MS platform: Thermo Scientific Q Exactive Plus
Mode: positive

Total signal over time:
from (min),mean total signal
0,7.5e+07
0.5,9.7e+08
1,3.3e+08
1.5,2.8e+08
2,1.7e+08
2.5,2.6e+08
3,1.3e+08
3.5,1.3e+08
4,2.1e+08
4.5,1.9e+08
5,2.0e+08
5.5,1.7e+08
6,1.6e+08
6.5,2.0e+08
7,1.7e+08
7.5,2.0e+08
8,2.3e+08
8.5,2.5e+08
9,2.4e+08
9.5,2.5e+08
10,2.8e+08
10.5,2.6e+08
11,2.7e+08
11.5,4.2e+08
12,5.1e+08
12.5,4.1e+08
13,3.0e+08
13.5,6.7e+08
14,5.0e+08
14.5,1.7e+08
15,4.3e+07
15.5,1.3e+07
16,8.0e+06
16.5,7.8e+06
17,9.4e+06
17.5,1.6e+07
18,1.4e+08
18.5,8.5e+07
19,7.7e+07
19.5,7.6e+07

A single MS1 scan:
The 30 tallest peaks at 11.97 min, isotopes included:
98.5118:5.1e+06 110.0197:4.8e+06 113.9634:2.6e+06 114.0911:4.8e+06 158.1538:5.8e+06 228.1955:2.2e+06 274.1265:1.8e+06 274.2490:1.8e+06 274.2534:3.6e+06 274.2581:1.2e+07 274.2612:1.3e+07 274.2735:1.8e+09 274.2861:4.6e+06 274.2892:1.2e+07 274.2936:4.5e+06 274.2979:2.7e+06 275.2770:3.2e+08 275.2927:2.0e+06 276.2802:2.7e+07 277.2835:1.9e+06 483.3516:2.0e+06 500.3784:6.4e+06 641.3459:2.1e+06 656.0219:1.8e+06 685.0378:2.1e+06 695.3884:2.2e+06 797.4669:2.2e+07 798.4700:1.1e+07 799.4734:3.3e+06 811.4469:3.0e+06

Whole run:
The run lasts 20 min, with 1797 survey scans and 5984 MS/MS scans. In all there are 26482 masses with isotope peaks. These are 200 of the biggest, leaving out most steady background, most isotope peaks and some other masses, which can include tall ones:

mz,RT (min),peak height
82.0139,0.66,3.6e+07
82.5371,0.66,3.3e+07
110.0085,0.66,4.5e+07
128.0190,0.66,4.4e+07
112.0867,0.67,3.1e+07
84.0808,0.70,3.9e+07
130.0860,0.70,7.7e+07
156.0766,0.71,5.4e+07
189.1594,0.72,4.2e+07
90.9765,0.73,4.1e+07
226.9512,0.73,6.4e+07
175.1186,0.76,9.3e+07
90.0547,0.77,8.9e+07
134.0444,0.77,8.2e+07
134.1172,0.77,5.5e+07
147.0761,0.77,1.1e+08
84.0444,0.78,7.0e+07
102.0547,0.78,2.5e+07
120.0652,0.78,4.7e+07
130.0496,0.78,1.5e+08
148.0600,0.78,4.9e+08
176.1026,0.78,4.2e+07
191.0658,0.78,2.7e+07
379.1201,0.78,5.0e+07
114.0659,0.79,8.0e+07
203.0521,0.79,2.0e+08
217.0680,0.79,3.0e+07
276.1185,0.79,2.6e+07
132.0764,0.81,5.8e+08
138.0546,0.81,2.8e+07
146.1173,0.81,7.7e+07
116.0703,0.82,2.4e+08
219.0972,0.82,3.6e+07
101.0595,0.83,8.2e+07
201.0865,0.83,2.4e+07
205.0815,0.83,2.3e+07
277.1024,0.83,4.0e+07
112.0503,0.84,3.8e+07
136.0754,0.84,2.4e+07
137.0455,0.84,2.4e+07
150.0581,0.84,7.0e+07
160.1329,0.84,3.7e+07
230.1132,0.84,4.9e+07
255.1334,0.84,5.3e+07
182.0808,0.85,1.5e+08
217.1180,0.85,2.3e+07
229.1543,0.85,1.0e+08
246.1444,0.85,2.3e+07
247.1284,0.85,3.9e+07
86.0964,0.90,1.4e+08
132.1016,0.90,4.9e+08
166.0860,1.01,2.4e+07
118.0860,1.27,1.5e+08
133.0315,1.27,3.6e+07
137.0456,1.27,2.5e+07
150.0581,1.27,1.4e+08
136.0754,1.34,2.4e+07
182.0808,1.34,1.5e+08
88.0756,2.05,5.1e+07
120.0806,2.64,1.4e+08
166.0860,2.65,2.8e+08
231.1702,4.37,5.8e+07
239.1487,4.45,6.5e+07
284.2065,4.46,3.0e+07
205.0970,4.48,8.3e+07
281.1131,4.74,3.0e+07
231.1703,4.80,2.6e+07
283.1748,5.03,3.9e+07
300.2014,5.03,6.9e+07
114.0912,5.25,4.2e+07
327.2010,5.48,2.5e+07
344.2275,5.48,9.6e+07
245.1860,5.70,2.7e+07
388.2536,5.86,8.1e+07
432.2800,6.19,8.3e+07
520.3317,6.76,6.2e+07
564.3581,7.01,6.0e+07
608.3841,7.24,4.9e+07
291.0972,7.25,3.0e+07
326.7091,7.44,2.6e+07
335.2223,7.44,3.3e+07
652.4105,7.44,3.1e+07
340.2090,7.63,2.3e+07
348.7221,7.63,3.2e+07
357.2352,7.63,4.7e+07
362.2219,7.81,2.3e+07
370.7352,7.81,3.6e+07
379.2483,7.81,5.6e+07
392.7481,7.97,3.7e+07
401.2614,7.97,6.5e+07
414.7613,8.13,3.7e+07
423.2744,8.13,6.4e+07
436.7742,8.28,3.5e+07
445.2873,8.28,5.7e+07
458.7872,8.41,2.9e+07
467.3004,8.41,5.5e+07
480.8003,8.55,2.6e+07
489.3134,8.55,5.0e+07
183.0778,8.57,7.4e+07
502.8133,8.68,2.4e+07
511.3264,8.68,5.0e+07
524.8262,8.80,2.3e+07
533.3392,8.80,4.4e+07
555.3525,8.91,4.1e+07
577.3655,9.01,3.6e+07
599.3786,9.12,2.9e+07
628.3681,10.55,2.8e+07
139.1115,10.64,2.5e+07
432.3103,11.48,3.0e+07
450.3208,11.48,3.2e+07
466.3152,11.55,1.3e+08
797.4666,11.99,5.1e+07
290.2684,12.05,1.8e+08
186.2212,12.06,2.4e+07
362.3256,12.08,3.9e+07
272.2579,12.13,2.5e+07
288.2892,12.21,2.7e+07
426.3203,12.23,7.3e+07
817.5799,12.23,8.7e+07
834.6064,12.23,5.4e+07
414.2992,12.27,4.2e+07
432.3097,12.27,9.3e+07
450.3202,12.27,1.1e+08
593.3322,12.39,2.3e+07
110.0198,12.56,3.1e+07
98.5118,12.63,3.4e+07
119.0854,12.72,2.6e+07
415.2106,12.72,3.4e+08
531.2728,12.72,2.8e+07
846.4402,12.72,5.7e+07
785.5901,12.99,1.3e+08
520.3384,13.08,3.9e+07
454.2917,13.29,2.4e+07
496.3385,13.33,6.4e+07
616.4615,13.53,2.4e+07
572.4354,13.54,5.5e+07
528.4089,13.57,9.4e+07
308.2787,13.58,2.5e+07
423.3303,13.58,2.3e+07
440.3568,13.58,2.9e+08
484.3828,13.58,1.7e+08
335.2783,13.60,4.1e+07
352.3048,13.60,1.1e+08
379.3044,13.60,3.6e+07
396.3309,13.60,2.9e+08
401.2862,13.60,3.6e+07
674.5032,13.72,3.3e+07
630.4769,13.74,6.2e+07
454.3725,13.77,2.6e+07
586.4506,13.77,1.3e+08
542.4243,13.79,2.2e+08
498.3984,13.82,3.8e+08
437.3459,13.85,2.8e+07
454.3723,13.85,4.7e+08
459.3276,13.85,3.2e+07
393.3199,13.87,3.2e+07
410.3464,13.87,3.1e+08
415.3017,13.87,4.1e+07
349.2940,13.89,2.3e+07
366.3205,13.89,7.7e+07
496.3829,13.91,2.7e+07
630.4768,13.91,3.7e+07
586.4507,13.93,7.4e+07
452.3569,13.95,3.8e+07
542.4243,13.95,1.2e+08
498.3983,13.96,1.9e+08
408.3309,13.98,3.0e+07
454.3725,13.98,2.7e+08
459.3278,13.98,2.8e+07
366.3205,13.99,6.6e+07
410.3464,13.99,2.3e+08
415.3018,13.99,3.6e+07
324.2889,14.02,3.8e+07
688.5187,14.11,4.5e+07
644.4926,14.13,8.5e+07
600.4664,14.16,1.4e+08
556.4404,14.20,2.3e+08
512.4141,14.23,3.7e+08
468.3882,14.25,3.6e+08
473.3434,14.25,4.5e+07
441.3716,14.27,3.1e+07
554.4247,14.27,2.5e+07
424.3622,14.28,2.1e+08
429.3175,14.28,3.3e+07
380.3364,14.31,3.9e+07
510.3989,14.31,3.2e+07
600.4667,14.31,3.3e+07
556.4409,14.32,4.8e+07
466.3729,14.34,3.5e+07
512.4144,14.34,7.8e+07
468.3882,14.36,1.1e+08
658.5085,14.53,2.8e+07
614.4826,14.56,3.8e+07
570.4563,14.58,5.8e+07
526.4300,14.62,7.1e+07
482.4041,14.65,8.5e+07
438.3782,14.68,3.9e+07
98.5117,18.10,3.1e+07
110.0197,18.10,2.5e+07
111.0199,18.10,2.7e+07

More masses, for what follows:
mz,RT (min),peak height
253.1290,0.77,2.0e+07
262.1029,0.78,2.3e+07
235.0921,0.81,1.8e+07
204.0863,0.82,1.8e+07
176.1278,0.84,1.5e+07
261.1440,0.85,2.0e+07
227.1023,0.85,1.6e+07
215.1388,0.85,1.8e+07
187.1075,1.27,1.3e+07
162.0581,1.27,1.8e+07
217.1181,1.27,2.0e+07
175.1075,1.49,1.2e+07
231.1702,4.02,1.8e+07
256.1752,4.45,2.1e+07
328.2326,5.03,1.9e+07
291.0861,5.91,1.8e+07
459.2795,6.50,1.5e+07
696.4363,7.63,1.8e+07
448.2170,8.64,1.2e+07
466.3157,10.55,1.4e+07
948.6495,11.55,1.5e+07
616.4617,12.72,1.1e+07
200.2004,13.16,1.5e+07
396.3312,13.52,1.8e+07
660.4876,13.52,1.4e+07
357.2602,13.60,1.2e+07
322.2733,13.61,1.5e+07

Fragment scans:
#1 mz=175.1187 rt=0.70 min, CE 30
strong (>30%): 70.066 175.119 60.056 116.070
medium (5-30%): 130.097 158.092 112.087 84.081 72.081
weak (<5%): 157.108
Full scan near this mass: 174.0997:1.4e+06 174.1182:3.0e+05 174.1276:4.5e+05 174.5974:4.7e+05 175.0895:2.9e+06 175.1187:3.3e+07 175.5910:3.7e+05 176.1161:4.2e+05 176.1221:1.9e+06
Putatively Arginine (C6H14N4O2, [M+H]+): N=C(N)NCCCC(N)C(=O)O No standard was run, so an isomer is possible.
Annotated peaks:
70.066 C4H8N+
72.081 C4H10N+
112.087 C5H10N3+ (CH5NO2 lost)
116.070 C5H10NO2+ (*CCCC(N)C(=O)O)
130.097 C5H12N3O+ (CH3NO lost)
157.108 C6H13N4O+ (H2O lost)
158.092 C6H12N3O2+ (NH3 lost)
175.119 precursor

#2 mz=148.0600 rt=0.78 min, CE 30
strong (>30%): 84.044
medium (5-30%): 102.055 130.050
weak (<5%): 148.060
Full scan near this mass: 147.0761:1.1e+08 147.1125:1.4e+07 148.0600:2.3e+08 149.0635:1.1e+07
Level 2: glutamic acid | C5H9NO4 | [M+H]+ | NC(CCC(=O)O)C(=O)O.
Annotated peaks:
84.044 C4H6NO+ (CH2O2 + H2O lost)
102.055 C4H8NO2+ (CH2O2 lost)
130.050 C5H8NO3+ (H2O lost)
148.060 precursor

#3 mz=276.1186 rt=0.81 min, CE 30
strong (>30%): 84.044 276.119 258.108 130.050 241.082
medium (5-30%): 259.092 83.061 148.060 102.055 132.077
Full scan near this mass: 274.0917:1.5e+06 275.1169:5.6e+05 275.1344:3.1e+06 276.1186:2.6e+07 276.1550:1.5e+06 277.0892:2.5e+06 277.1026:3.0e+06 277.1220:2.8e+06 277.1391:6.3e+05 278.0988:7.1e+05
Tentatively Gln-Glu, NC(=O)CCC(N)C(=O)NC(CCC(=O)O)C(=O)O or a related isomer (C10H17N3O6, [M+H]+). Likely class: Carboxylic acids and derivatives.
Annotated peaks:
83.061 C4H7N2+
84.044 C4H6NO+
102.055 C4H8NO2+
130.050 C5H8NO3+
132.077 C4H10N3O2+
148.060 C5H10NO4+
241.082 C10H13N2O5+ (H2O + NH3 lost)
258.108 C10H16N3O5+ (H2O lost)
259.092 C10H15N2O6+ (NH3 lost)
276.119 precursor

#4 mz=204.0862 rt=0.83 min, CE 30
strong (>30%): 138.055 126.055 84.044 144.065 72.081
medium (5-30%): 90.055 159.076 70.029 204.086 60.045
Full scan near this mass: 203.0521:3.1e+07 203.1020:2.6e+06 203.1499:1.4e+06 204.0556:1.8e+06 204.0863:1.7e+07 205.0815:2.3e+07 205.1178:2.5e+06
[M+H-H2O]+ of C8H15NO6; probably N-acetylglucosamine, CC(=O)NC1C(O)OC(CO)C(O)C1O or a near isomer. Likely class: Organooxygen compounds.
Ranked candidates for C8H15NO6 [M+H-H2O]+:
N-acetylglucosamine, CC(=O)NC1C(O)OC(CO)C(O)C1O, p=0.42
N-Acetyl-D-Mannosamine, CC(=O)NC(C=O)C(O)C(O)C(O)CO, p=0.05
CC(=O)NC1C(O)C(O)OC(CO)C1O, p=0.04
something else, p=0.49
Annotated peaks:
60.045 C2H6NO+
70.029 C3H4NO+
72.081 C4H10N+
84.044 C4H6NO+
90.055 C3H8NO2+
126.055 C6H8NO2+ (C2H6O3 lost)
138.055 C7H8NO2+
144.065 C6H10NO3+ (C2H4O2 lost)
204.086 precursor

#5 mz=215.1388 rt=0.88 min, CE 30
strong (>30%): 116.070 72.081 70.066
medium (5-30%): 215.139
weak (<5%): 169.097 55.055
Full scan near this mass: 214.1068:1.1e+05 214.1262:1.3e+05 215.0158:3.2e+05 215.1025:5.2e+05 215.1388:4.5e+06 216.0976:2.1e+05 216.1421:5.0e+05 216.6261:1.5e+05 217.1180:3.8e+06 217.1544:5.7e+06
[M+H]+ of Valylproline (C10H18N2O3); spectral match. CC(C)C(N)C(=O)N1CCCC1C(=O)O A positional isomer or stereoisomer could give the same spectrum. (Organic acids and derivatives / Carboxylic acids and derivatives).
Annotated peaks:
55.055 C4H7+
70.066 C4H8N+ pyrrolinium (proline/pyrrolidine immonium)
72.081 C4H10N+ valine immonium
116.070 C5H10NO2+ (*N1CCCC1C(=O)O)
215.139 precursor

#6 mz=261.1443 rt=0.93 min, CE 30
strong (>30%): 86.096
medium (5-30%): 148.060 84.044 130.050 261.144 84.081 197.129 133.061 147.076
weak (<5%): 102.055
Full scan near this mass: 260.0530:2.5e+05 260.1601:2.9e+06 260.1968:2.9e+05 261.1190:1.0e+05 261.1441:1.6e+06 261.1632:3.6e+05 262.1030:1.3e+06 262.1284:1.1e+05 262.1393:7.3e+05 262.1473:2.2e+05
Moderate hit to Leu-Glu, CC(C)CC(N)C(=O)NC(CCC(=O)O)C(=O)O; C11H20N2O5 as [M+H]+. The formula is firmer than the structure. (Carboxylic acids and derivatives).
Annotated peaks:
84.044 C4H6NO+
84.081 C5H10N+
86.096 C5H12N+
102.055 C4H8NO2+
130.050 C5H8NO3+
147.076 C5H11N2O3+
148.060 C5H10NO4+
261.144 precursor

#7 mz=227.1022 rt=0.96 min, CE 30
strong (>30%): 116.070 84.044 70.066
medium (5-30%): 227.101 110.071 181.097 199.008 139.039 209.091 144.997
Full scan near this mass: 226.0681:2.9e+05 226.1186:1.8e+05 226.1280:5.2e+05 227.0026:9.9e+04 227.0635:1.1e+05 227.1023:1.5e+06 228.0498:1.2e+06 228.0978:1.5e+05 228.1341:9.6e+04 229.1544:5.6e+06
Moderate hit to PyroGlu-Pro, O=C1CCC(C(=O)N2CCCC2C(=O)O)N1; C10H14N2O4 as [M+H]+. The formula is firmer than the structure.
Annotated peaks:
70.066 C4H8N+
84.044 C4H6NO+
116.070 C5H10NO2+
139.039 C7H7O3+ (C3H8N2O lost)
181.097 C9H13N2O2+ (CH2O2 lost)
209.091 C10H13N2O3+ (H2O lost)
227.101 precursor

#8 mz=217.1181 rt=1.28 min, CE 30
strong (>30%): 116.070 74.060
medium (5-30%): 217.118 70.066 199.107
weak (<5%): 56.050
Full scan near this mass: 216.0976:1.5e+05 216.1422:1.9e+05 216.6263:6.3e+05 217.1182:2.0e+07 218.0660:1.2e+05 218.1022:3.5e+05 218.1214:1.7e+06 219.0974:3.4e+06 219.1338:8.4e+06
C9H16N2O4, seen as [M+H]+. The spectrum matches H-thr-pro-oh, CC(O)C(N)C(=O)N1CCCC1C(=O)O (MSI level 2). Isomers are not excluded.
Annotated peaks:
56.050 C3H6N+
70.066 C4H8N+ pyrrolinium (proline/pyrrolidine immonium)
74.060 C3H8NO+
116.070 C5H10NO2+ (*N1CCCC1C(=O)O)
199.107 C9H15N2O3+ (H2O lost)
217.118 precursor

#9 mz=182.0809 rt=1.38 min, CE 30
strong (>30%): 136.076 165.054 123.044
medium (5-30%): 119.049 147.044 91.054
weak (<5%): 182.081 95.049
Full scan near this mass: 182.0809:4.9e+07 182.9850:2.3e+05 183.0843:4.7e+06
C9H11NO3, seen as [M+H]+. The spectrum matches Tyrosine, C(=O)(O)C(N)Cc1ccc(O)cc1 (MSI level 2). A positional isomer or stereoisomer could give the same spectrum.
Annotated peaks:
91.054 C7H7+ (C2H5NO3 lost)
95.049 C6H7O+ (C3H5NO2 lost)
119.049 C8H7O+ (CH5NO2 lost)
123.044 C7H7O2+ (C2H5NO lost)
136.076 C8H10NO+ (CH2O2 lost)
147.044 C9H7O2+ (H2O + NH3 lost)
165.054 C9H9O3+ (NH3 lost)
182.081 precursor

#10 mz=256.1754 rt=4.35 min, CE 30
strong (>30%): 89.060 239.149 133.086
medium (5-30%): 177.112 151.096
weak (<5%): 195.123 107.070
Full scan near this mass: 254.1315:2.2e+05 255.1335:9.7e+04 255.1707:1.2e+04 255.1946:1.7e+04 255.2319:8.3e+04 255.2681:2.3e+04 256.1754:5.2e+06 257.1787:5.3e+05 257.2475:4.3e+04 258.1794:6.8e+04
pentaethylene glycol, OCCOCCOCCOCCOCCO; C10H22O6, [M+NH4]+. No standard was run. Likely class: Organooxygen compounds.
Ranked candidates for C10H22O6 [M+NH4]+:
pentaethylene glycol, OCCOCCOCCOCCOCCO, p=0.91
something else, p=0.09
Annotated peaks:
89.060 C4H9O2+ (*CCOCCO)
151.096 C6H15O4+ (*OCCOCCOCCO)
177.112 C8H17O4+ (*CCOCCOCCOCCO)
195.123 C8H19O5+ (*OCCOCCOCCOCCO)
239.149 C10H23O6+ (NH3 lost)

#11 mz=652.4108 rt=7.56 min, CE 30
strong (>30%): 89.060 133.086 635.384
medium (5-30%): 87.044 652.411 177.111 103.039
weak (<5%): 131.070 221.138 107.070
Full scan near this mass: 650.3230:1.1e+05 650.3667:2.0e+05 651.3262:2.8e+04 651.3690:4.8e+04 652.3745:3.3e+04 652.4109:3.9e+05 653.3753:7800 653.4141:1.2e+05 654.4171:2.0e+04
[M+NH4]+ of C28H58O15. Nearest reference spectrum HO-PEG14-OH, OCCOCCOCCOCCOCCOCCOCCOCCOCCOCCOCCOCCOCCOCCO; the fit is partial, so an isomer is as likely.
Annotated peaks:
87.044 C4H7O2+
89.060 C4H9O2+
131.070 C6H11O3+
177.111 C8H17O4+
221.138 C10H21O5+
652.411 precursor

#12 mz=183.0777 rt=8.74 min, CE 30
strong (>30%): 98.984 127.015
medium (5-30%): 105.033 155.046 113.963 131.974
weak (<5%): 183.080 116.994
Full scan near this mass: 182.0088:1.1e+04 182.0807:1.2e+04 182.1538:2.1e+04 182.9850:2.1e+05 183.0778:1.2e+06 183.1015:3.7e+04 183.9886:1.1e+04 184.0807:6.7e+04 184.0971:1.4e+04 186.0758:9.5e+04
Triethyl phosphate, CCOP(=O)(OCC)OCC; C6H15O4P, [M+H]+. No standard was run. Likely class: Organic phosphoric acids and derivatives.
Ranked candidates for C6H15O4P [M+H]+:
Triethyl phosphate, CCOP(=O)(OCC)OCC, p=0.96
something else, p=0.04
Annotated peaks:
98.984 H4O4P+ (C6H12 lost)
127.015 C2H8O4P+ (C4H8 lost)
155.046 C4H12O4P+ (C2H4 lost)
183.080 precursor

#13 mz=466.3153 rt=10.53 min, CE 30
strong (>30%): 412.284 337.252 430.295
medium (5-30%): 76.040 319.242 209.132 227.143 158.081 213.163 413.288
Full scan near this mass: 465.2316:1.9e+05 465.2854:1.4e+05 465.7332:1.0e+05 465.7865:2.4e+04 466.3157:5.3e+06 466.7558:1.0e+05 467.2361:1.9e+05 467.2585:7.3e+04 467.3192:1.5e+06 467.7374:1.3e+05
Neutral formula C26H43NO6 ([M+H]+); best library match glycocholic acid, SMILES CC(CCC(=O)NCC(=O)O)C1CCC2C3C(O)CC4CC(O)CCC4(C)C3CC(O)C12C. A positional isomer or stereoisomer could give the same spectrum. Class: Lipids and lipid-like molecules > Steroids and steroid derivatives.
Annotated peaks:
76.040 C2H6NO2+
158.081 C7H12NO3+ (*C(C)CCC(=O)NCC(=O)O)
209.132 C16H17+
213.163 C16H21+
227.143 C16H19O+
319.242 C24H31+
337.252 C24H33O+
412.284 C26H38NO3+ (3 H2O lost)
430.295 C26H40NO4+ (2 H2O lost)

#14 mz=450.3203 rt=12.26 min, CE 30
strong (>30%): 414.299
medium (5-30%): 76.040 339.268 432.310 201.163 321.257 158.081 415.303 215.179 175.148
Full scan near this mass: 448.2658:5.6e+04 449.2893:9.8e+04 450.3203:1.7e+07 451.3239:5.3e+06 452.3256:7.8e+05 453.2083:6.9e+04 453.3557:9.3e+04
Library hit: Glycoursodeoxycholic acid; C26H43NO5; [M+H]+; CC(CCC(=O)NCC(=O)O)C1CCC2C3C(O)CC4CC(O)CCC4(C)C3CCC12C. The spectrum does not separate it from glycodeoxycholic acid (CC(CCC(=O)NCC(=O)O)C1CCC2C3CCC4CC(O)CCC4(C)C3CC(O)C12C). (Steroids and steroid derivatives).
Annotated peaks:
76.040 C2H6NO2+
158.081 C7H12NO3+
175.148 C13H19+
201.163 C15H21+
215.179 C16H23+
321.257 C24H33+
339.268 C24H35O+
414.299 C26H40NO3+ (2 H2O lost)
432.310 C26H42NO4+ (H2O lost)

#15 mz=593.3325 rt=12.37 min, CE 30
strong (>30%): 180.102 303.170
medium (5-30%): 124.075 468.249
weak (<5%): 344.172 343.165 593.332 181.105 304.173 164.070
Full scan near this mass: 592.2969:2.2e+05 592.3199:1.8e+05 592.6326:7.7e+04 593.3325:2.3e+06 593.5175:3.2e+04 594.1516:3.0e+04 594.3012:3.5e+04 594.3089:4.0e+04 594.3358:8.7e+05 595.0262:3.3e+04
Likely Urobilinogen, CCC1=C(C)C(Cc2[nH]c(Cc3[nH]c(CC4NC(=O)C(C)=C4CC)c(C)c3CCC(=O)O)c(CCC(=O)O)c2C)NC1=O (C33H44N4O6, [M+H]+). Likely class: Tetrapyrroles and derivatives.
Ranked candidates for C33H44N4O6 [M+H]+:
Urobilinogen, CCC1=C(C)C(Cc2[nH]c(Cc3[nH]c(CC4NC(=O)C(C)=C4CC)c(C)c3CCC(=O)O)c(CCC(=O)O)c2C)NC1=O, p=0.70
CCC1=C(C)C(Cc2[nH]c(Cc3[nH]c(CC4NC(=O)C(CC)=C4C)c(C)c3CCC(=O)O)c(CCC(=O)O)c2C)NC1=O, p=0.06
something else, p=0.24
Annotated peaks:
124.075 C7H10NO+
180.102 C10H14NO2+
303.170 C17H23N2O3+
343.165 C19H23N2O4+
468.249 C26H34N3O5+
593.332 precursor

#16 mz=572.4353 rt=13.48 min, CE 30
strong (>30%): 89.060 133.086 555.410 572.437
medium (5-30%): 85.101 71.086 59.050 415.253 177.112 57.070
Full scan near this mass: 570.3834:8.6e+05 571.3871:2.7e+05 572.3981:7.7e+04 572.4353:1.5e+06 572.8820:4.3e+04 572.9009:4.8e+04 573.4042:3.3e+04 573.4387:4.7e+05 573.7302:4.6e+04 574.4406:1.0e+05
Tentatively CCCCCCCCCCOCCOCCOCCOCCOCCOCCOCCOCCOCCO or a related isomer (C28H58O10, [M+NH4]+). Likely class: Organooxygen compounds.
Annotated peaks:
57.070 C4H9+
59.050 C3H7O+
71.086 C5H11+
85.101 C6H13+
89.060 C4H9O2+
177.112 C8H17O4+
415.253 C18H39O10+
555.410 C28H59O10+ (NH3 lost)
572.437 precursor

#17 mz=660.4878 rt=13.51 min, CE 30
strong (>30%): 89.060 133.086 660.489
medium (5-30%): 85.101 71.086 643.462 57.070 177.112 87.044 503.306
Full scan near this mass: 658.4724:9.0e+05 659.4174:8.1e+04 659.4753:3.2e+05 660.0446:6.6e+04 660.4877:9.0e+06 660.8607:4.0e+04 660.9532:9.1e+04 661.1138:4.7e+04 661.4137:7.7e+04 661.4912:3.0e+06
Tentatively CCCCCCCCCCOCCOCCOCCOCCOCCOCCOCCOCCOCCOCCOCCO or a related isomer (C32H66O12, [M+NH4]+). Likely class: Organooxygen compounds.
Annotated peaks:
57.070 C4H9+
71.086 C5H11+
85.101 C6H13+
87.044 C4H7O2+
89.060 C4H9O2+
177.112 C8H17O4+
503.306 C22H47O12+
643.462 C32H67O12+ (NH3 lost)
660.489 precursor

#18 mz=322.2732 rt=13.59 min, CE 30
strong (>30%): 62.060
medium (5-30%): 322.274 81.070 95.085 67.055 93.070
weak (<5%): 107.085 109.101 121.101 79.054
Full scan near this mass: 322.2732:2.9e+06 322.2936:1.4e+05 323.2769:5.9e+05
A weak lead: NAE 18:3, C20H35NO2, [M+H]+.
Annotated peaks:
62.060 C2H8NO+
67.055 C5H7+
81.070 C6H9+
93.070 C7H9+
95.085 C7H11+
107.085 C8H11+
109.101 C8H13+
121.101 C9H13+
322.274 precursor

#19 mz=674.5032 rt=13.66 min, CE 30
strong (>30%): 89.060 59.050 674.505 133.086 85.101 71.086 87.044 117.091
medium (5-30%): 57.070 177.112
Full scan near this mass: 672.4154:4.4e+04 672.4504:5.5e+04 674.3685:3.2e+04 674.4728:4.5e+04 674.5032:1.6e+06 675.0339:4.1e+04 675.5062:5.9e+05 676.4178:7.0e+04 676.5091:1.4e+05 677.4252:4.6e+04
Tentatively CCCCCCCCCCCOCCOCCOCCOCCOCCOCCOCCOCCOCCOCCOCCO or a related isomer (C33H68O12, [M+NH4]+). Likely class: Organooxygen compounds.
Annotated peaks:
57.070 C4H9+
59.050 C3H7O+
71.086 C5H11+
85.101 C6H13+
87.044 C4H7O2+
89.060 C4H9O2+
117.091 C6H13O2+
177.112 C8H17O4+
674.505 precursor

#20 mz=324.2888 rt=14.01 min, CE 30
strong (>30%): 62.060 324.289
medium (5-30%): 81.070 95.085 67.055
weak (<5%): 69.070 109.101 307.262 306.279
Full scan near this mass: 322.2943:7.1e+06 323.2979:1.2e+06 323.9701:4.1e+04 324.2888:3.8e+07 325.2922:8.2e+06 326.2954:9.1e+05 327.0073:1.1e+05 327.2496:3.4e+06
[M+H]+ of NAE 18:2, C20H37NO2.
Annotated peaks:
62.060 C2H8NO+
67.055 C5H7+
69.070 C5H9+
81.070 C6H9+
95.085 C7H11+
109.101 C8H13+
324.289 precursor

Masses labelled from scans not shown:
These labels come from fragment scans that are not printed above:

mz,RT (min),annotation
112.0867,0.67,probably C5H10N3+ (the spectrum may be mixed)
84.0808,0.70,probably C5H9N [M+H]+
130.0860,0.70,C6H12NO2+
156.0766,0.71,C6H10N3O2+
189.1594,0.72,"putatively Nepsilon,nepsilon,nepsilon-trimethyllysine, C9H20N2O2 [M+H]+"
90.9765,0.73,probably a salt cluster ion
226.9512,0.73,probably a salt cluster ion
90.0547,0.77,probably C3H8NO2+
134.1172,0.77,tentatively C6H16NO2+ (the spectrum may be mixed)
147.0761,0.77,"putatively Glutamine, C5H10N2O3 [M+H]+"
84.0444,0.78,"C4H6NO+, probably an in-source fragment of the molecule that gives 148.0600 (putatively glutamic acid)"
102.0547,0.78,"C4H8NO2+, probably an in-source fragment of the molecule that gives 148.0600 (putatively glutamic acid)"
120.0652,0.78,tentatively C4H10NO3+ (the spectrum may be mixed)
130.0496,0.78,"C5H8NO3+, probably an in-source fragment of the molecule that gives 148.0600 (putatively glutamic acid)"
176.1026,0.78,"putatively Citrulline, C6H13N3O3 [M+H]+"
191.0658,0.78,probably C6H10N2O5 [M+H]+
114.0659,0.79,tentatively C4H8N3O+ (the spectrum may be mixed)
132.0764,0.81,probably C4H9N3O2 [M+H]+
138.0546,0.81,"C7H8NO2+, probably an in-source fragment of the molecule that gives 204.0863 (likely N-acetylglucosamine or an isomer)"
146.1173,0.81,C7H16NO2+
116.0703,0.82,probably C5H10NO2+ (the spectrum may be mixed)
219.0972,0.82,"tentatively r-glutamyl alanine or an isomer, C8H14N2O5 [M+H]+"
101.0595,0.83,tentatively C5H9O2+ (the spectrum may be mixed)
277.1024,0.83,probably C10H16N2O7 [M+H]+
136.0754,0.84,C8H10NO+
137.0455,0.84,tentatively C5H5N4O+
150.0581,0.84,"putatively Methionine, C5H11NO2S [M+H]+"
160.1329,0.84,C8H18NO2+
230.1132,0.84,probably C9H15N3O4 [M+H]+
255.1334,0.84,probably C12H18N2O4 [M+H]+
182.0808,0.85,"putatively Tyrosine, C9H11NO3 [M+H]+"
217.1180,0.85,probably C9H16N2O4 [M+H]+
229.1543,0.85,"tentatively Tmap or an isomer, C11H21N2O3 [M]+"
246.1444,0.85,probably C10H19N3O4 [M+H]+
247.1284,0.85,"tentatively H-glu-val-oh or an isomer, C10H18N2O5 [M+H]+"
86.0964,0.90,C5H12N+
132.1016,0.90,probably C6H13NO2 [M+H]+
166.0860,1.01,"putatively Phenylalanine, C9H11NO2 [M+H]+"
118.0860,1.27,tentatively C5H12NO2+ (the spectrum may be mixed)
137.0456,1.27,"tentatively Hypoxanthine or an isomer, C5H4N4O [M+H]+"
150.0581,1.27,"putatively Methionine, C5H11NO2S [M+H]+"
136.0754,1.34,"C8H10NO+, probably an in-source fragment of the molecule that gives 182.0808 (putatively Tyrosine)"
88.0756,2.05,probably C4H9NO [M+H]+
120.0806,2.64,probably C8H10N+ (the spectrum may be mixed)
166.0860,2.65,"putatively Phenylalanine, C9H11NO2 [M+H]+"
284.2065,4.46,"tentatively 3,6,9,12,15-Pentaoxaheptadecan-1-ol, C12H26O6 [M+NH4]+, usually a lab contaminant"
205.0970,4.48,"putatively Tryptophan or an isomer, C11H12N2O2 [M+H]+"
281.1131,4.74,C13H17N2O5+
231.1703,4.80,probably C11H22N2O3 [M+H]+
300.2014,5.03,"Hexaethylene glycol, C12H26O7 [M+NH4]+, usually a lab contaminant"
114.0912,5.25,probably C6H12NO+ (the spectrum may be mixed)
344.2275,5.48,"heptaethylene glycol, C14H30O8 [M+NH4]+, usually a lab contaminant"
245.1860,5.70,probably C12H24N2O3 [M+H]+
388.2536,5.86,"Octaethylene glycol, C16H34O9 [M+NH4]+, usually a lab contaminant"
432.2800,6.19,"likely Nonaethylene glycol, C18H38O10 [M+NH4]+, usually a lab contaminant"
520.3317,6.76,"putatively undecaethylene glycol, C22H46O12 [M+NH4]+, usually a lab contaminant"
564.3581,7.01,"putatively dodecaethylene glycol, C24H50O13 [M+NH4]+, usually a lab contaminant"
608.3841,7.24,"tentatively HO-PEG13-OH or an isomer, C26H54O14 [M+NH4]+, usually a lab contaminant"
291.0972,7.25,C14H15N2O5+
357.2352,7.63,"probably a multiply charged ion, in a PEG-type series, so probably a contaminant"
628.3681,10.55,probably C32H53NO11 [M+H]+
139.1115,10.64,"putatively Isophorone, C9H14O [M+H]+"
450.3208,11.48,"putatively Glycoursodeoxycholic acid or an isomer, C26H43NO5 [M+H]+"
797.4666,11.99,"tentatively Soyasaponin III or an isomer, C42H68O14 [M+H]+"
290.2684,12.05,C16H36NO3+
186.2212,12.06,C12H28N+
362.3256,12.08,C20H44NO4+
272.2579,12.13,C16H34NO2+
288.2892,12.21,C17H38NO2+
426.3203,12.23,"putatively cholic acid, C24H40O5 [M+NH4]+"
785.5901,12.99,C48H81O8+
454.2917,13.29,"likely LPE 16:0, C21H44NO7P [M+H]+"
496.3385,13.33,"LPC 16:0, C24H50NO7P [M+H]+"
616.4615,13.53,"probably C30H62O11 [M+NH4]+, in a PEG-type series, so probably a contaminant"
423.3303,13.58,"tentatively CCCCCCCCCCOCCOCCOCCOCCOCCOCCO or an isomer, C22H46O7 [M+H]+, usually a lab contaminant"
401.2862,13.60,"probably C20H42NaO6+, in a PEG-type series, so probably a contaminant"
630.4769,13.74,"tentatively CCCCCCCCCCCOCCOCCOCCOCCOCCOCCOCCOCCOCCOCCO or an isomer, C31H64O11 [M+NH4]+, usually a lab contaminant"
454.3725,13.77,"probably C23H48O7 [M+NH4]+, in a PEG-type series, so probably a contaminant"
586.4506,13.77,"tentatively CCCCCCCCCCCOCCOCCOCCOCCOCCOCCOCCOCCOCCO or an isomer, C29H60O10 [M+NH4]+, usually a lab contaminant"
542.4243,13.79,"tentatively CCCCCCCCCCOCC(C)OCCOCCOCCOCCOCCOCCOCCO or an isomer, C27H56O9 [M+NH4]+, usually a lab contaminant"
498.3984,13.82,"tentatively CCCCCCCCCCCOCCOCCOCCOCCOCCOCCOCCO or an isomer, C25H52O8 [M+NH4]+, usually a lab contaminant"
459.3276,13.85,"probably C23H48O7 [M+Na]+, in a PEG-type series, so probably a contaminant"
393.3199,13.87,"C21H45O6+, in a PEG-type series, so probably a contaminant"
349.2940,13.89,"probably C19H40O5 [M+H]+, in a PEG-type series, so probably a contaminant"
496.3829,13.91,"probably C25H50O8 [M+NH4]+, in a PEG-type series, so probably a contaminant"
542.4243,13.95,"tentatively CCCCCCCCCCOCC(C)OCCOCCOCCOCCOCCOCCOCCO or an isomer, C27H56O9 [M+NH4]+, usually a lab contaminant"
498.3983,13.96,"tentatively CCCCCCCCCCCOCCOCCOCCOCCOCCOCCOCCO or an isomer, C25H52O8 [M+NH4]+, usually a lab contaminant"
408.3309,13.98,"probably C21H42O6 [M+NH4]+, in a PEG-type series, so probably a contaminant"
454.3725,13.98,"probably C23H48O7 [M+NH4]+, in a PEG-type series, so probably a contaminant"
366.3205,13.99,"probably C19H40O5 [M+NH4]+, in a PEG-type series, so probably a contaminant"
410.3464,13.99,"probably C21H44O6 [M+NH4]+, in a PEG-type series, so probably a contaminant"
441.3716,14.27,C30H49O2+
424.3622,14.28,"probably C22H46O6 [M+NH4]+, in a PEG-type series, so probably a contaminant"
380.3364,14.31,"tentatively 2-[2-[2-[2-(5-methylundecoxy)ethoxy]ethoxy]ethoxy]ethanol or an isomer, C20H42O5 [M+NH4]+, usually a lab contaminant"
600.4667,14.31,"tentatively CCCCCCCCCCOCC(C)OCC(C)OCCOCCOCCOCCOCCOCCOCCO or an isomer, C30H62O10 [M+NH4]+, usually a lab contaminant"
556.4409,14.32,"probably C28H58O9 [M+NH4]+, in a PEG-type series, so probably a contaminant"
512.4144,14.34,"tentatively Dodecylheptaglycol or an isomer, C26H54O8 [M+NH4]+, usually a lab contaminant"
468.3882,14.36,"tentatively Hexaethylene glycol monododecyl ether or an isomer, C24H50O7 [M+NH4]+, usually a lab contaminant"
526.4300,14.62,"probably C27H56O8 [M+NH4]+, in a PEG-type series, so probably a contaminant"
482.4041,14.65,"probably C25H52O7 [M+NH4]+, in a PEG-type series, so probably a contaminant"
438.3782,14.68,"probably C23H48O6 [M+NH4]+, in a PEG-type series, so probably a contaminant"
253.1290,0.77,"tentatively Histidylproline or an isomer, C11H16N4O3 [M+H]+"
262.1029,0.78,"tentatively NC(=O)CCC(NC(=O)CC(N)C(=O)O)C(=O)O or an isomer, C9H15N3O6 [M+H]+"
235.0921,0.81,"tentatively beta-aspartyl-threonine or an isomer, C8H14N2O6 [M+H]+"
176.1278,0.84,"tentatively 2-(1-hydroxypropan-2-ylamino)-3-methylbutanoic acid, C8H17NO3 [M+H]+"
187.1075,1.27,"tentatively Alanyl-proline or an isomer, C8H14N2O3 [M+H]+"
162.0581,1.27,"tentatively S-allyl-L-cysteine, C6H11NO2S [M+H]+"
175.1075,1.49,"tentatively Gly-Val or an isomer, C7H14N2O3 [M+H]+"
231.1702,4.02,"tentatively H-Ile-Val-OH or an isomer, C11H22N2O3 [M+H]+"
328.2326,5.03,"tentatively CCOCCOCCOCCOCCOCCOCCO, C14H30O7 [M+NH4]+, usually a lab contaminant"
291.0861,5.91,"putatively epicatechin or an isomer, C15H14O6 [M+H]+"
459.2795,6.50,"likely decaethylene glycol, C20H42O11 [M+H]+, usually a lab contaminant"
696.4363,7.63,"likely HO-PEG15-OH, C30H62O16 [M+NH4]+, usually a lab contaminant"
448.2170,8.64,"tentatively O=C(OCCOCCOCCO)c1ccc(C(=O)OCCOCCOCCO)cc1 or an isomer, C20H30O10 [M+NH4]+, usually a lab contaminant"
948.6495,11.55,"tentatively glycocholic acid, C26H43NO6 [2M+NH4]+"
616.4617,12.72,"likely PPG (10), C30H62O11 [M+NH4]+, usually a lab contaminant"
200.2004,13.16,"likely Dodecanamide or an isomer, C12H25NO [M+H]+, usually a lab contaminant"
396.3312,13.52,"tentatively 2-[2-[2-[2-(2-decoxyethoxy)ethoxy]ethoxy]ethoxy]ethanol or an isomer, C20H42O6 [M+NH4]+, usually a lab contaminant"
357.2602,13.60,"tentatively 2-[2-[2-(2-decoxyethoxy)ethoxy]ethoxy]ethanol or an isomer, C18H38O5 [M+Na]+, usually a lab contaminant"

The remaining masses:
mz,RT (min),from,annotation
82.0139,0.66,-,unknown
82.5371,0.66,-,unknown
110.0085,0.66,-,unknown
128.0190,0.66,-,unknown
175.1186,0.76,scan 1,"putatively Arginine, C6H14N4O2 [M+H]+"
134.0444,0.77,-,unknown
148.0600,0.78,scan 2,"putatively glutamic acid, C5H9NO4 [M+H]+"
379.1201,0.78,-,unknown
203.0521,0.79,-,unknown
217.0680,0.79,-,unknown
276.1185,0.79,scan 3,"tentatively Gln-Glu or an isomer, C10H17N3O6 [M+H]+"
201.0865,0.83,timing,probably [M+H-H2O]+ of the molecule that gives 219.0972 (tentatively r-glutamyl alanine or an isomer)
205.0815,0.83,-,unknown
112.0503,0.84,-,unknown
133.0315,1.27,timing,probably [M+H-NH3]+ of the molecule that gives 150.0581 (putatively Methionine)
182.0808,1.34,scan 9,"putatively Tyrosine, C9H11NO3 [M+H]+"
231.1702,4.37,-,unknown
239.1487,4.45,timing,"probably [M+H]+ of the molecule that gives 256.1752 (pentaethylene glycol), usually a lab contaminant"
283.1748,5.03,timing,"probably [M+H]+ of the molecule that gives 300.2014 (Hexaethylene glycol), usually a lab contaminant"
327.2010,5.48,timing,"probably [M+H]+ of the molecule that gives 344.2275 (heptaethylene glycol), usually a lab contaminant"
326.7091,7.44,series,"probably an ethoxylated polymer, in a series with steps of C2H4O"
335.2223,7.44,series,"probably an ethoxylated polymer, in a series with steps of C2H4O"
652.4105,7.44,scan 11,"tentatively HO-PEG14-OH or an isomer, C28H58O15 [M+NH4]+, usually a lab contaminant"
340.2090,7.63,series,"probably an ethoxylated polymer, in a series with steps of C2H4O"
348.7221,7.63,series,"probably an ethoxylated polymer, in a series with steps of C2H4O"
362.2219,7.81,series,"probably an ethoxylated polymer, in a series with steps of C2H4O"
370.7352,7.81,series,"probably an ethoxylated polymer, in a series with steps of C2H4O"
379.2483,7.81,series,"probably an ethoxylated polymer, in a series with steps of C2H4O"
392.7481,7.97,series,"probably an ethoxylated polymer, in a series with steps of C2H4O"
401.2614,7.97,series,"probably an ethoxylated polymer, in a series with steps of C2H4O"
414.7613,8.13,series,"probably an ethoxylated polymer, in a series with steps of C2H4O"
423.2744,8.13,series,"probably an ethoxylated polymer, in a series with steps of C2H4O"
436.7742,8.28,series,"probably an ethoxylated polymer, in a series with steps of C2H4O"
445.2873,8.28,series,"probably an ethoxylated polymer, in a series with steps of C2H4O"
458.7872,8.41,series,"probably an ethoxylated polymer, in a series with steps of C2H4O"
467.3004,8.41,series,"probably an ethoxylated polymer, in a series with steps of C2H4O"
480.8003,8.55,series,"probably an ethoxylated polymer, in a series with steps of C2H4O"
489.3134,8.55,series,"probably an ethoxylated polymer, in a series with steps of C2H4O"
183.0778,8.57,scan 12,"Triethyl phosphate, C6H15O4P [M+H]+, usually a lab contaminant"
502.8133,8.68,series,"probably an ethoxylated polymer, in a series with steps of C2H4O"
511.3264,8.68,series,"probably an ethoxylated polymer, in a series with steps of C2H4O"
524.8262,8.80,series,"probably an ethoxylated polymer, in a series with steps of C2H4O"
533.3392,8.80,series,"probably an ethoxylated polymer, in a series with steps of C2H4O"
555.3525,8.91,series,"probably an ethoxylated polymer, in a series with steps of C2H4O"
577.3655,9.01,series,"probably an ethoxylated polymer, in a series with steps of C2H4O"
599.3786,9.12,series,"probably an ethoxylated polymer, in a series with steps of C2H4O"
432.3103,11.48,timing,probably [M+H-H2O]+ of the molecule that gives 450.3208 (putatively Glycoursodeoxycholic acid or an isomer)
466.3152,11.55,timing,probably [M+H]+ of the molecule that gives 948.6495 (tentatively glycocholic acid)
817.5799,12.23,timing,probably [2M+H]+ of the molecule that gives 426.3203 (putatively cholic acid)
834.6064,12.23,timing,probably [2M+NH4]+ of the molecule that gives 426.3203 (putatively cholic acid)
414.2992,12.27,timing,probably [M+H-2H2O]+ of the molecule that gives 450.3202 (putatively Glycoursodeoxycholic acid or an isomer)
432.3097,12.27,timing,probably [M+H-H2O]+ of the molecule that gives 450.3202 (putatively Glycoursodeoxycholic acid or an isomer)
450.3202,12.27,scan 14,"putatively Glycoursodeoxycholic acid or an isomer, C26H43NO5 [M+H]+"
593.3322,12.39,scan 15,"likely Urobilinogen, C33H44N4O6 [M+H]+"
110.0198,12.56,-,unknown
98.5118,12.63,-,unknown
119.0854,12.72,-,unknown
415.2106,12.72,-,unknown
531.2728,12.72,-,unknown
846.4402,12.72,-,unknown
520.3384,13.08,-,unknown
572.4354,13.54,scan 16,"tentatively CCCCCCCCCCOCCOCCOCCOCCOCCOCCOCCOCCOCCO or an isomer, C28H58O10 [M+NH4]+, usually a lab contaminant"
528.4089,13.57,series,"probably an ethoxylated polymer, in a series with steps of C2H4O"
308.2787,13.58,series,"probably an ethoxylated polymer, in a series with steps of C2H4O"
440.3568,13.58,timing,"probably [M+NH4]+ of the molecule that gives 423.3303 (tentatively CCCCCCCCCCOCCOCCOCCOCCOCCOCCO or an isomer), usually a lab contaminant"
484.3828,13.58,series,"probably an ethoxylated polymer, in a series with steps of C2H4O"
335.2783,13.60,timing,"probably [M+H]+ of the molecule that gives 357.2602 (C18H38O5), usually a lab contaminant"
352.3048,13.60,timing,"probably [M+NH4]+ of the molecule that gives 357.2602 (C18H38O5), usually a lab contaminant"
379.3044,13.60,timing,"probably [M+H]+ of the molecule that gives 401.2862 (C20H42O6), in a PEG-type series, so probably a contaminant"
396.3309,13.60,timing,"probably [M+NH4]+ of the molecule that gives 401.2862 (C20H42O6), in a PEG-type series, so probably a contaminant"
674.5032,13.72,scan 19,"tentatively CCCCCCCCCCCOCCOCCOCCOCCOCCOCCOCCOCCOCCOCCOCCO or an isomer, C33H68O12 [M+NH4]+, usually a lab contaminant"
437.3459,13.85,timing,"probably [M+H]+ of the molecule that gives 459.3276 (C23H48O7), in a PEG-type series, so probably a contaminant"
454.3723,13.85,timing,"probably [M+NH4]+ of the molecule that gives 459.3276 (C23H48O7), in a PEG-type series, so probably a contaminant"
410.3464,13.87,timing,"probably [M+NH4]+ of the molecule that gives 393.3199 (C21H44O6), in a PEG-type series, so probably a contaminant"
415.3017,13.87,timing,"probably [M+Na]+ of the molecule that gives 393.3199 (C21H44O6), in a PEG-type series, so probably a contaminant"
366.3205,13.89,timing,"probably [M+NH4]+ of the molecule that gives 349.2940 (C19H40O5), in a PEG-type series, so probably a contaminant"
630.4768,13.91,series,"probably an ethoxylated polymer, in a series with steps of C2H4O"
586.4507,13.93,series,"probably an ethoxylated polymer, in a series with steps of C2H4O"
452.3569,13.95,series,"probably an ethoxylated polymer, in a series with steps of C2H4O"
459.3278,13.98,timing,"probably [M+Na]+ of the molecule that gives 454.3725 (C23H48O7), in a PEG-type series, so probably a contaminant"
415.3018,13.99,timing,"probably [M+Na]+ of the molecule that gives 410.3464 (C21H44O6), in a PEG-type series, so probably a contaminant"
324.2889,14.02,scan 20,"NAE 18:2, C20H37NO2 [M+H]+"
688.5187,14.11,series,"probably an ethoxylated polymer, in a series with steps of C2H4O"
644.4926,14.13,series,"probably an ethoxylated polymer, in a series with steps of C2H4O"
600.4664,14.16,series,"probably an ethoxylated polymer, in a series with steps of C2H4O"
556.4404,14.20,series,"probably an ethoxylated polymer, in a series with steps of C2H4O"
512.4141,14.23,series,"probably an ethoxylated polymer, in a series with steps of C2H4O"
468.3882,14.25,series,"probably an ethoxylated polymer, in a series with steps of C2H4O"
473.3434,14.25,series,"probably an ethoxylated polymer, in a series with steps of C2H4O"
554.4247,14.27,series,"probably an ethoxylated polymer, in a series with steps of C2H4O"
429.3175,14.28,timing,"probably [M+Na]+ of the molecule that gives 424.3622 (C22H46O6), in a PEG-type series, so probably a contaminant"
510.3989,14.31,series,"probably an ethoxylated polymer, in a series with steps of C2H4O"
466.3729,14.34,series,"probably an ethoxylated polymer, in a series with steps of C2H4O"
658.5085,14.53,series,"probably an ethoxylated polymer, in a series with steps of C2H4O"
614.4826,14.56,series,"probably an ethoxylated polymer, in a series with steps of C2H4O"
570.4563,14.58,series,"probably an ethoxylated polymer, in a series with steps of C2H4O"
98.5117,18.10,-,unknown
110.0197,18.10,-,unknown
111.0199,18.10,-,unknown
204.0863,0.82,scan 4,"likely N-acetylglucosamine or an isomer, C8H15NO6 [M+H-H2O]+"
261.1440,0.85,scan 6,"tentatively Leu-Glu or an isomer, C11H20N2O5 [M+H]+"
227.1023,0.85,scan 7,"tentatively PyroGlu-Pro or an isomer, C10H14N2O4 [M+H]+"
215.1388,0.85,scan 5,"putatively Valylproline, C10H18N2O3 [M+H]+"
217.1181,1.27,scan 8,"putatively H-thr-pro-oh, C9H16N2O4 [M+H]+"
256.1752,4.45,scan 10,"pentaethylene glycol, C10H22O6 [M+NH4]+, usually a lab contaminant"
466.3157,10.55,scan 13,"putatively glycocholic acid, C26H43NO6 [M+H]+"
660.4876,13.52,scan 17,"tentatively CCCCCCCCCCOCCOCCOCCOCCOCCOCCOCCOCCOCCOCCOCCO or an isomer, C32H66O12 [M+NH4]+, usually a lab contaminant"
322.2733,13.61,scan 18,"tentatively NAE 18:3, C20H35NO2 [M+H]+"

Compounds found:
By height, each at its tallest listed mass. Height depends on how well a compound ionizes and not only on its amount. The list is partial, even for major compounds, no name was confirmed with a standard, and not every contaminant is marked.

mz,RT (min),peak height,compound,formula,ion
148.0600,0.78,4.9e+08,putatively glutamic acid,C5H9NO4,[M+H]+
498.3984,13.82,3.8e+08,"tentatively CCCCCCCCCCCOCCOCCOCCOCCOCCOCCOCCO or an isomer, usually a lab contaminant",C25H52O8,[M+NH4]+
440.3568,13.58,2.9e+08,"tentatively CCCCCCCCCCOCCOCCOCCOCCOCCOCCO or an isomer, usually a lab contaminant",C22H46O7,probably [M+NH4]+
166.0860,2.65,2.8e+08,putatively Phenylalanine,C9H11NO2,[M+H]+
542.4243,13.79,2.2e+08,"tentatively CCCCCCCCCCOCC(C)OCCOCCOCCOCCOCCOCCOCCO or an isomer, usually a lab contaminant",C27H56O9,[M+NH4]+
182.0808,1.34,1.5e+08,putatively Tyrosine,C9H11NO3,[M+H]+
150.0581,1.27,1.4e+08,putatively Methionine,C5H11NO2S,[M+H]+
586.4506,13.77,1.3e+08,"tentatively CCCCCCCCCCCOCCOCCOCCOCCOCCOCCOCCOCCOCCO or an isomer, usually a lab contaminant",C29H60O10,[M+NH4]+
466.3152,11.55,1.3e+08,tentatively glycocholic acid,C26H43NO6,probably [M+H]+
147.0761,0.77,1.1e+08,putatively Glutamine,C5H10N2O3,[M+H]+
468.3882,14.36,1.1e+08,"tentatively Hexaethylene glycol monododecyl ether or an isomer, usually a lab contaminant",C24H50O7,[M+NH4]+
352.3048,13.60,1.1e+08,"tentatively 2-[2-[2-(2-decoxyethoxy)ethoxy]ethoxy]ethanol or an isomer, usually a lab contaminant",C18H38O5,probably [M+NH4]+
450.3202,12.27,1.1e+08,putatively Glycoursodeoxycholic acid or an isomer,C26H43NO5,[M+H]+
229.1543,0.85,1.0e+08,tentatively Tmap or an isomer,C11H21N2O3,[M]+
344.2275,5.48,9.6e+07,"heptaethylene glycol, usually a lab contaminant",C14H30O8,[M+NH4]+
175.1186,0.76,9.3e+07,putatively Arginine,C6H14N4O2,[M+H]+
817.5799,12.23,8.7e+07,putatively cholic acid,C24H40O5,probably [2M+H]+
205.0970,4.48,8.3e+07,putatively Tryptophan or an isomer,C11H12N2O2,[M+H]+
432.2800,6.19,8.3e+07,"likely Nonaethylene glycol, usually a lab contaminant",C18H38O10,[M+NH4]+
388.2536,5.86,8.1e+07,"Octaethylene glycol, usually a lab contaminant",C16H34O9,[M+NH4]+
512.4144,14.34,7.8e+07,"tentatively Dodecylheptaglycol or an isomer, usually a lab contaminant",C26H54O8,[M+NH4]+
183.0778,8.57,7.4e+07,"Triethyl phosphate, usually a lab contaminant",C6H15O4P,[M+H]+
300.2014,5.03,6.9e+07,"Hexaethylene glycol, usually a lab contaminant",C12H26O7,[M+NH4]+
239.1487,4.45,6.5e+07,"pentaethylene glycol, usually a lab contaminant",C10H22O6,probably [M+H]+
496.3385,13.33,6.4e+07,LPC 16:0,C24H50NO7P,[M+H]+
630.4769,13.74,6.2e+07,"tentatively CCCCCCCCCCCOCCOCCOCCOCCOCCOCCOCCOCCOCCOCCO or an isomer, usually a lab contaminant",C31H64O11,[M+NH4]+
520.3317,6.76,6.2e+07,"putatively undecaethylene glycol, usually a lab contaminant",C22H46O12,[M+NH4]+
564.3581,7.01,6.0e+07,"putatively dodecaethylene glycol, usually a lab contaminant",C24H50O13,[M+NH4]+
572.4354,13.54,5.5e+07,"tentatively CCCCCCCCCCOCCOCCOCCOCCOCCOCCOCCOCCOCCO or an isomer, usually a lab contaminant",C28H58O10,[M+NH4]+
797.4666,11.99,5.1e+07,tentatively Soyasaponin III or an isomer,C42H68O14,[M+H]+
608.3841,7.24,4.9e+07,"tentatively HO-PEG13-OH or an isomer, usually a lab contaminant",C26H54O14,[M+NH4]+
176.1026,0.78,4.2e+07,putatively Citrulline,C6H13N3O3,[M+H]+
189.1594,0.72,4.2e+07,"putatively Nepsilon,nepsilon,nepsilon-trimethyllysine",C9H20N2O2,[M+H]+
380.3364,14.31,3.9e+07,"tentatively 2-[2-[2-[2-(5-methylundecoxy)ethoxy]ethoxy]ethoxy]ethanol or an isomer, usually a lab contaminant",C20H42O5,[M+NH4]+
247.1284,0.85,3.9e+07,tentatively H-glu-val-oh or an isomer,C10H18N2O5,[M+H]+
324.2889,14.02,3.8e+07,NAE 18:2,C20H37NO2,[M+H]+
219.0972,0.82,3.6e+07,tentatively r-glutamyl alanine or an isomer,C8H14N2O5,[M+H]+
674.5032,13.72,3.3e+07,"tentatively CCCCCCCCCCCOCCOCCOCCOCCOCCOCCOCCOCCOCCOCCOCCO or an isomer, usually a lab contaminant",C33H68O12,[M+NH4]+
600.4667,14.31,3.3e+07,"tentatively CCCCCCCCCCOCC(C)OCC(C)OCCOCCOCCOCCOCCOCCOCCO or an isomer, usually a lab contaminant",C30H62O10,[M+NH4]+
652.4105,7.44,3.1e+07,"tentatively HO-PEG14-OH or an isomer, usually a lab contaminant",C28H58O15,[M+NH4]+
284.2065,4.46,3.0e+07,"tentatively 3,6,9,12,15-Pentaoxaheptadecan-1-ol, usually a lab contaminant",C12H26O6,[M+NH4]+
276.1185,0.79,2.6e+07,tentatively Gln-Glu or an isomer,C10H17N3O6,[M+H]+
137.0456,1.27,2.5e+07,tentatively Hypoxanthine or an isomer,C5H4N4O,[M+H]+
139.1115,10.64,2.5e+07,putatively Isophorone,C9H14O,[M+H]+
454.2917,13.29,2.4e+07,likely LPE 16:0,C21H44NO7P,[M+H]+
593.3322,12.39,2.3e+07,likely Urobilinogen,C33H44N4O6,[M+H]+
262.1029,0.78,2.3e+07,tentatively NC(=O)CCC(NC(=O)CC(N)C(=O)O)C(=O)O or an isomer,C9H15N3O6,[M+H]+
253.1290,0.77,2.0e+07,tentatively Histidylproline or an isomer,C11H16N4O3,[M+H]+
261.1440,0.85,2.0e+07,tentatively Leu-Glu or an isomer,C11H20N2O5,[M+H]+
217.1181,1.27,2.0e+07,putatively H-thr-pro-oh,C9H16N2O4,[M+H]+
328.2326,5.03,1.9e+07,"tentatively CCOCCOCCOCCOCCOCCOCCO, usually a lab contaminant",C14H30O7,[M+NH4]+
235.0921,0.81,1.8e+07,tentatively beta-aspartyl-threonine or an isomer,C8H14N2O6,[M+H]+
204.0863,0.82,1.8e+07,likely N-acetylglucosamine or an isomer,C8H15NO6,[M+H-H2O]+
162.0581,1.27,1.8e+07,tentatively S-allyl-L-cysteine,C6H11NO2S,[M+H]+
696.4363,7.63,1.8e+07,"likely HO-PEG15-OH, usually a lab contaminant",C30H62O16,[M+NH4]+
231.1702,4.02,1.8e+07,tentatively H-Ile-Val-OH or an isomer,C11H22N2O3,[M+H]+
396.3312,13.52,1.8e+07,"tentatively 2-[2-[2-[2-(2-decoxyethoxy)ethoxy]ethoxy]ethoxy]ethanol or an isomer, usually a lab contaminant",C20H42O6,[M+NH4]+
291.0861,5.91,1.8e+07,putatively epicatechin or an isomer,C15H14O6,[M+H]+
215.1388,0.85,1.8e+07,putatively Valylproline,C10H18N2O3,[M+H]+
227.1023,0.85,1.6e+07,tentatively PyroGlu-Pro or an isomer,C10H14N2O4,[M+H]+
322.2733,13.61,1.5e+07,tentatively NAE 18:3,C20H35NO2,[M+H]+
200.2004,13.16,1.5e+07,"likely Dodecanamide or an isomer, usually a lab contaminant",C12H25NO,[M+H]+
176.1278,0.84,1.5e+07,tentatively 2-(1-hydroxypropan-2-ylamino)-3-methylbutanoic acid,C8H17NO3,[M+H]+
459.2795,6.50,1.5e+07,"likely decaethylene glycol, usually a lab contaminant",C20H42O11,[M+H]+
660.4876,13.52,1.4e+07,"tentatively CCCCCCCCCCOCCOCCOCCOCCOCCOCCOCCOCCOCCOCCOCCO or an isomer, usually a lab contaminant",C32H66O12,[M+NH4]+
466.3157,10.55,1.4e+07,putatively glycocholic acid,C26H43NO6,[M+H]+
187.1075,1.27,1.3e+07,tentatively Alanyl-proline or an isomer,C8H14N2O3,[M+H]+
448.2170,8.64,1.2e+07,"tentatively O=C(OCCOCCOCCO)c1ccc(C(=O)OCCOCCOCCO)cc1 or an isomer, usually a lab contaminant",C20H30O10,[M+NH4]+
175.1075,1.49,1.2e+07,tentatively Gly-Val or an isomer,C7H14N2O3,[M+H]+
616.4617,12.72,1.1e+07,"likely PPG (10), usually a lab contaminant",C30H62O11,[M+NH4]+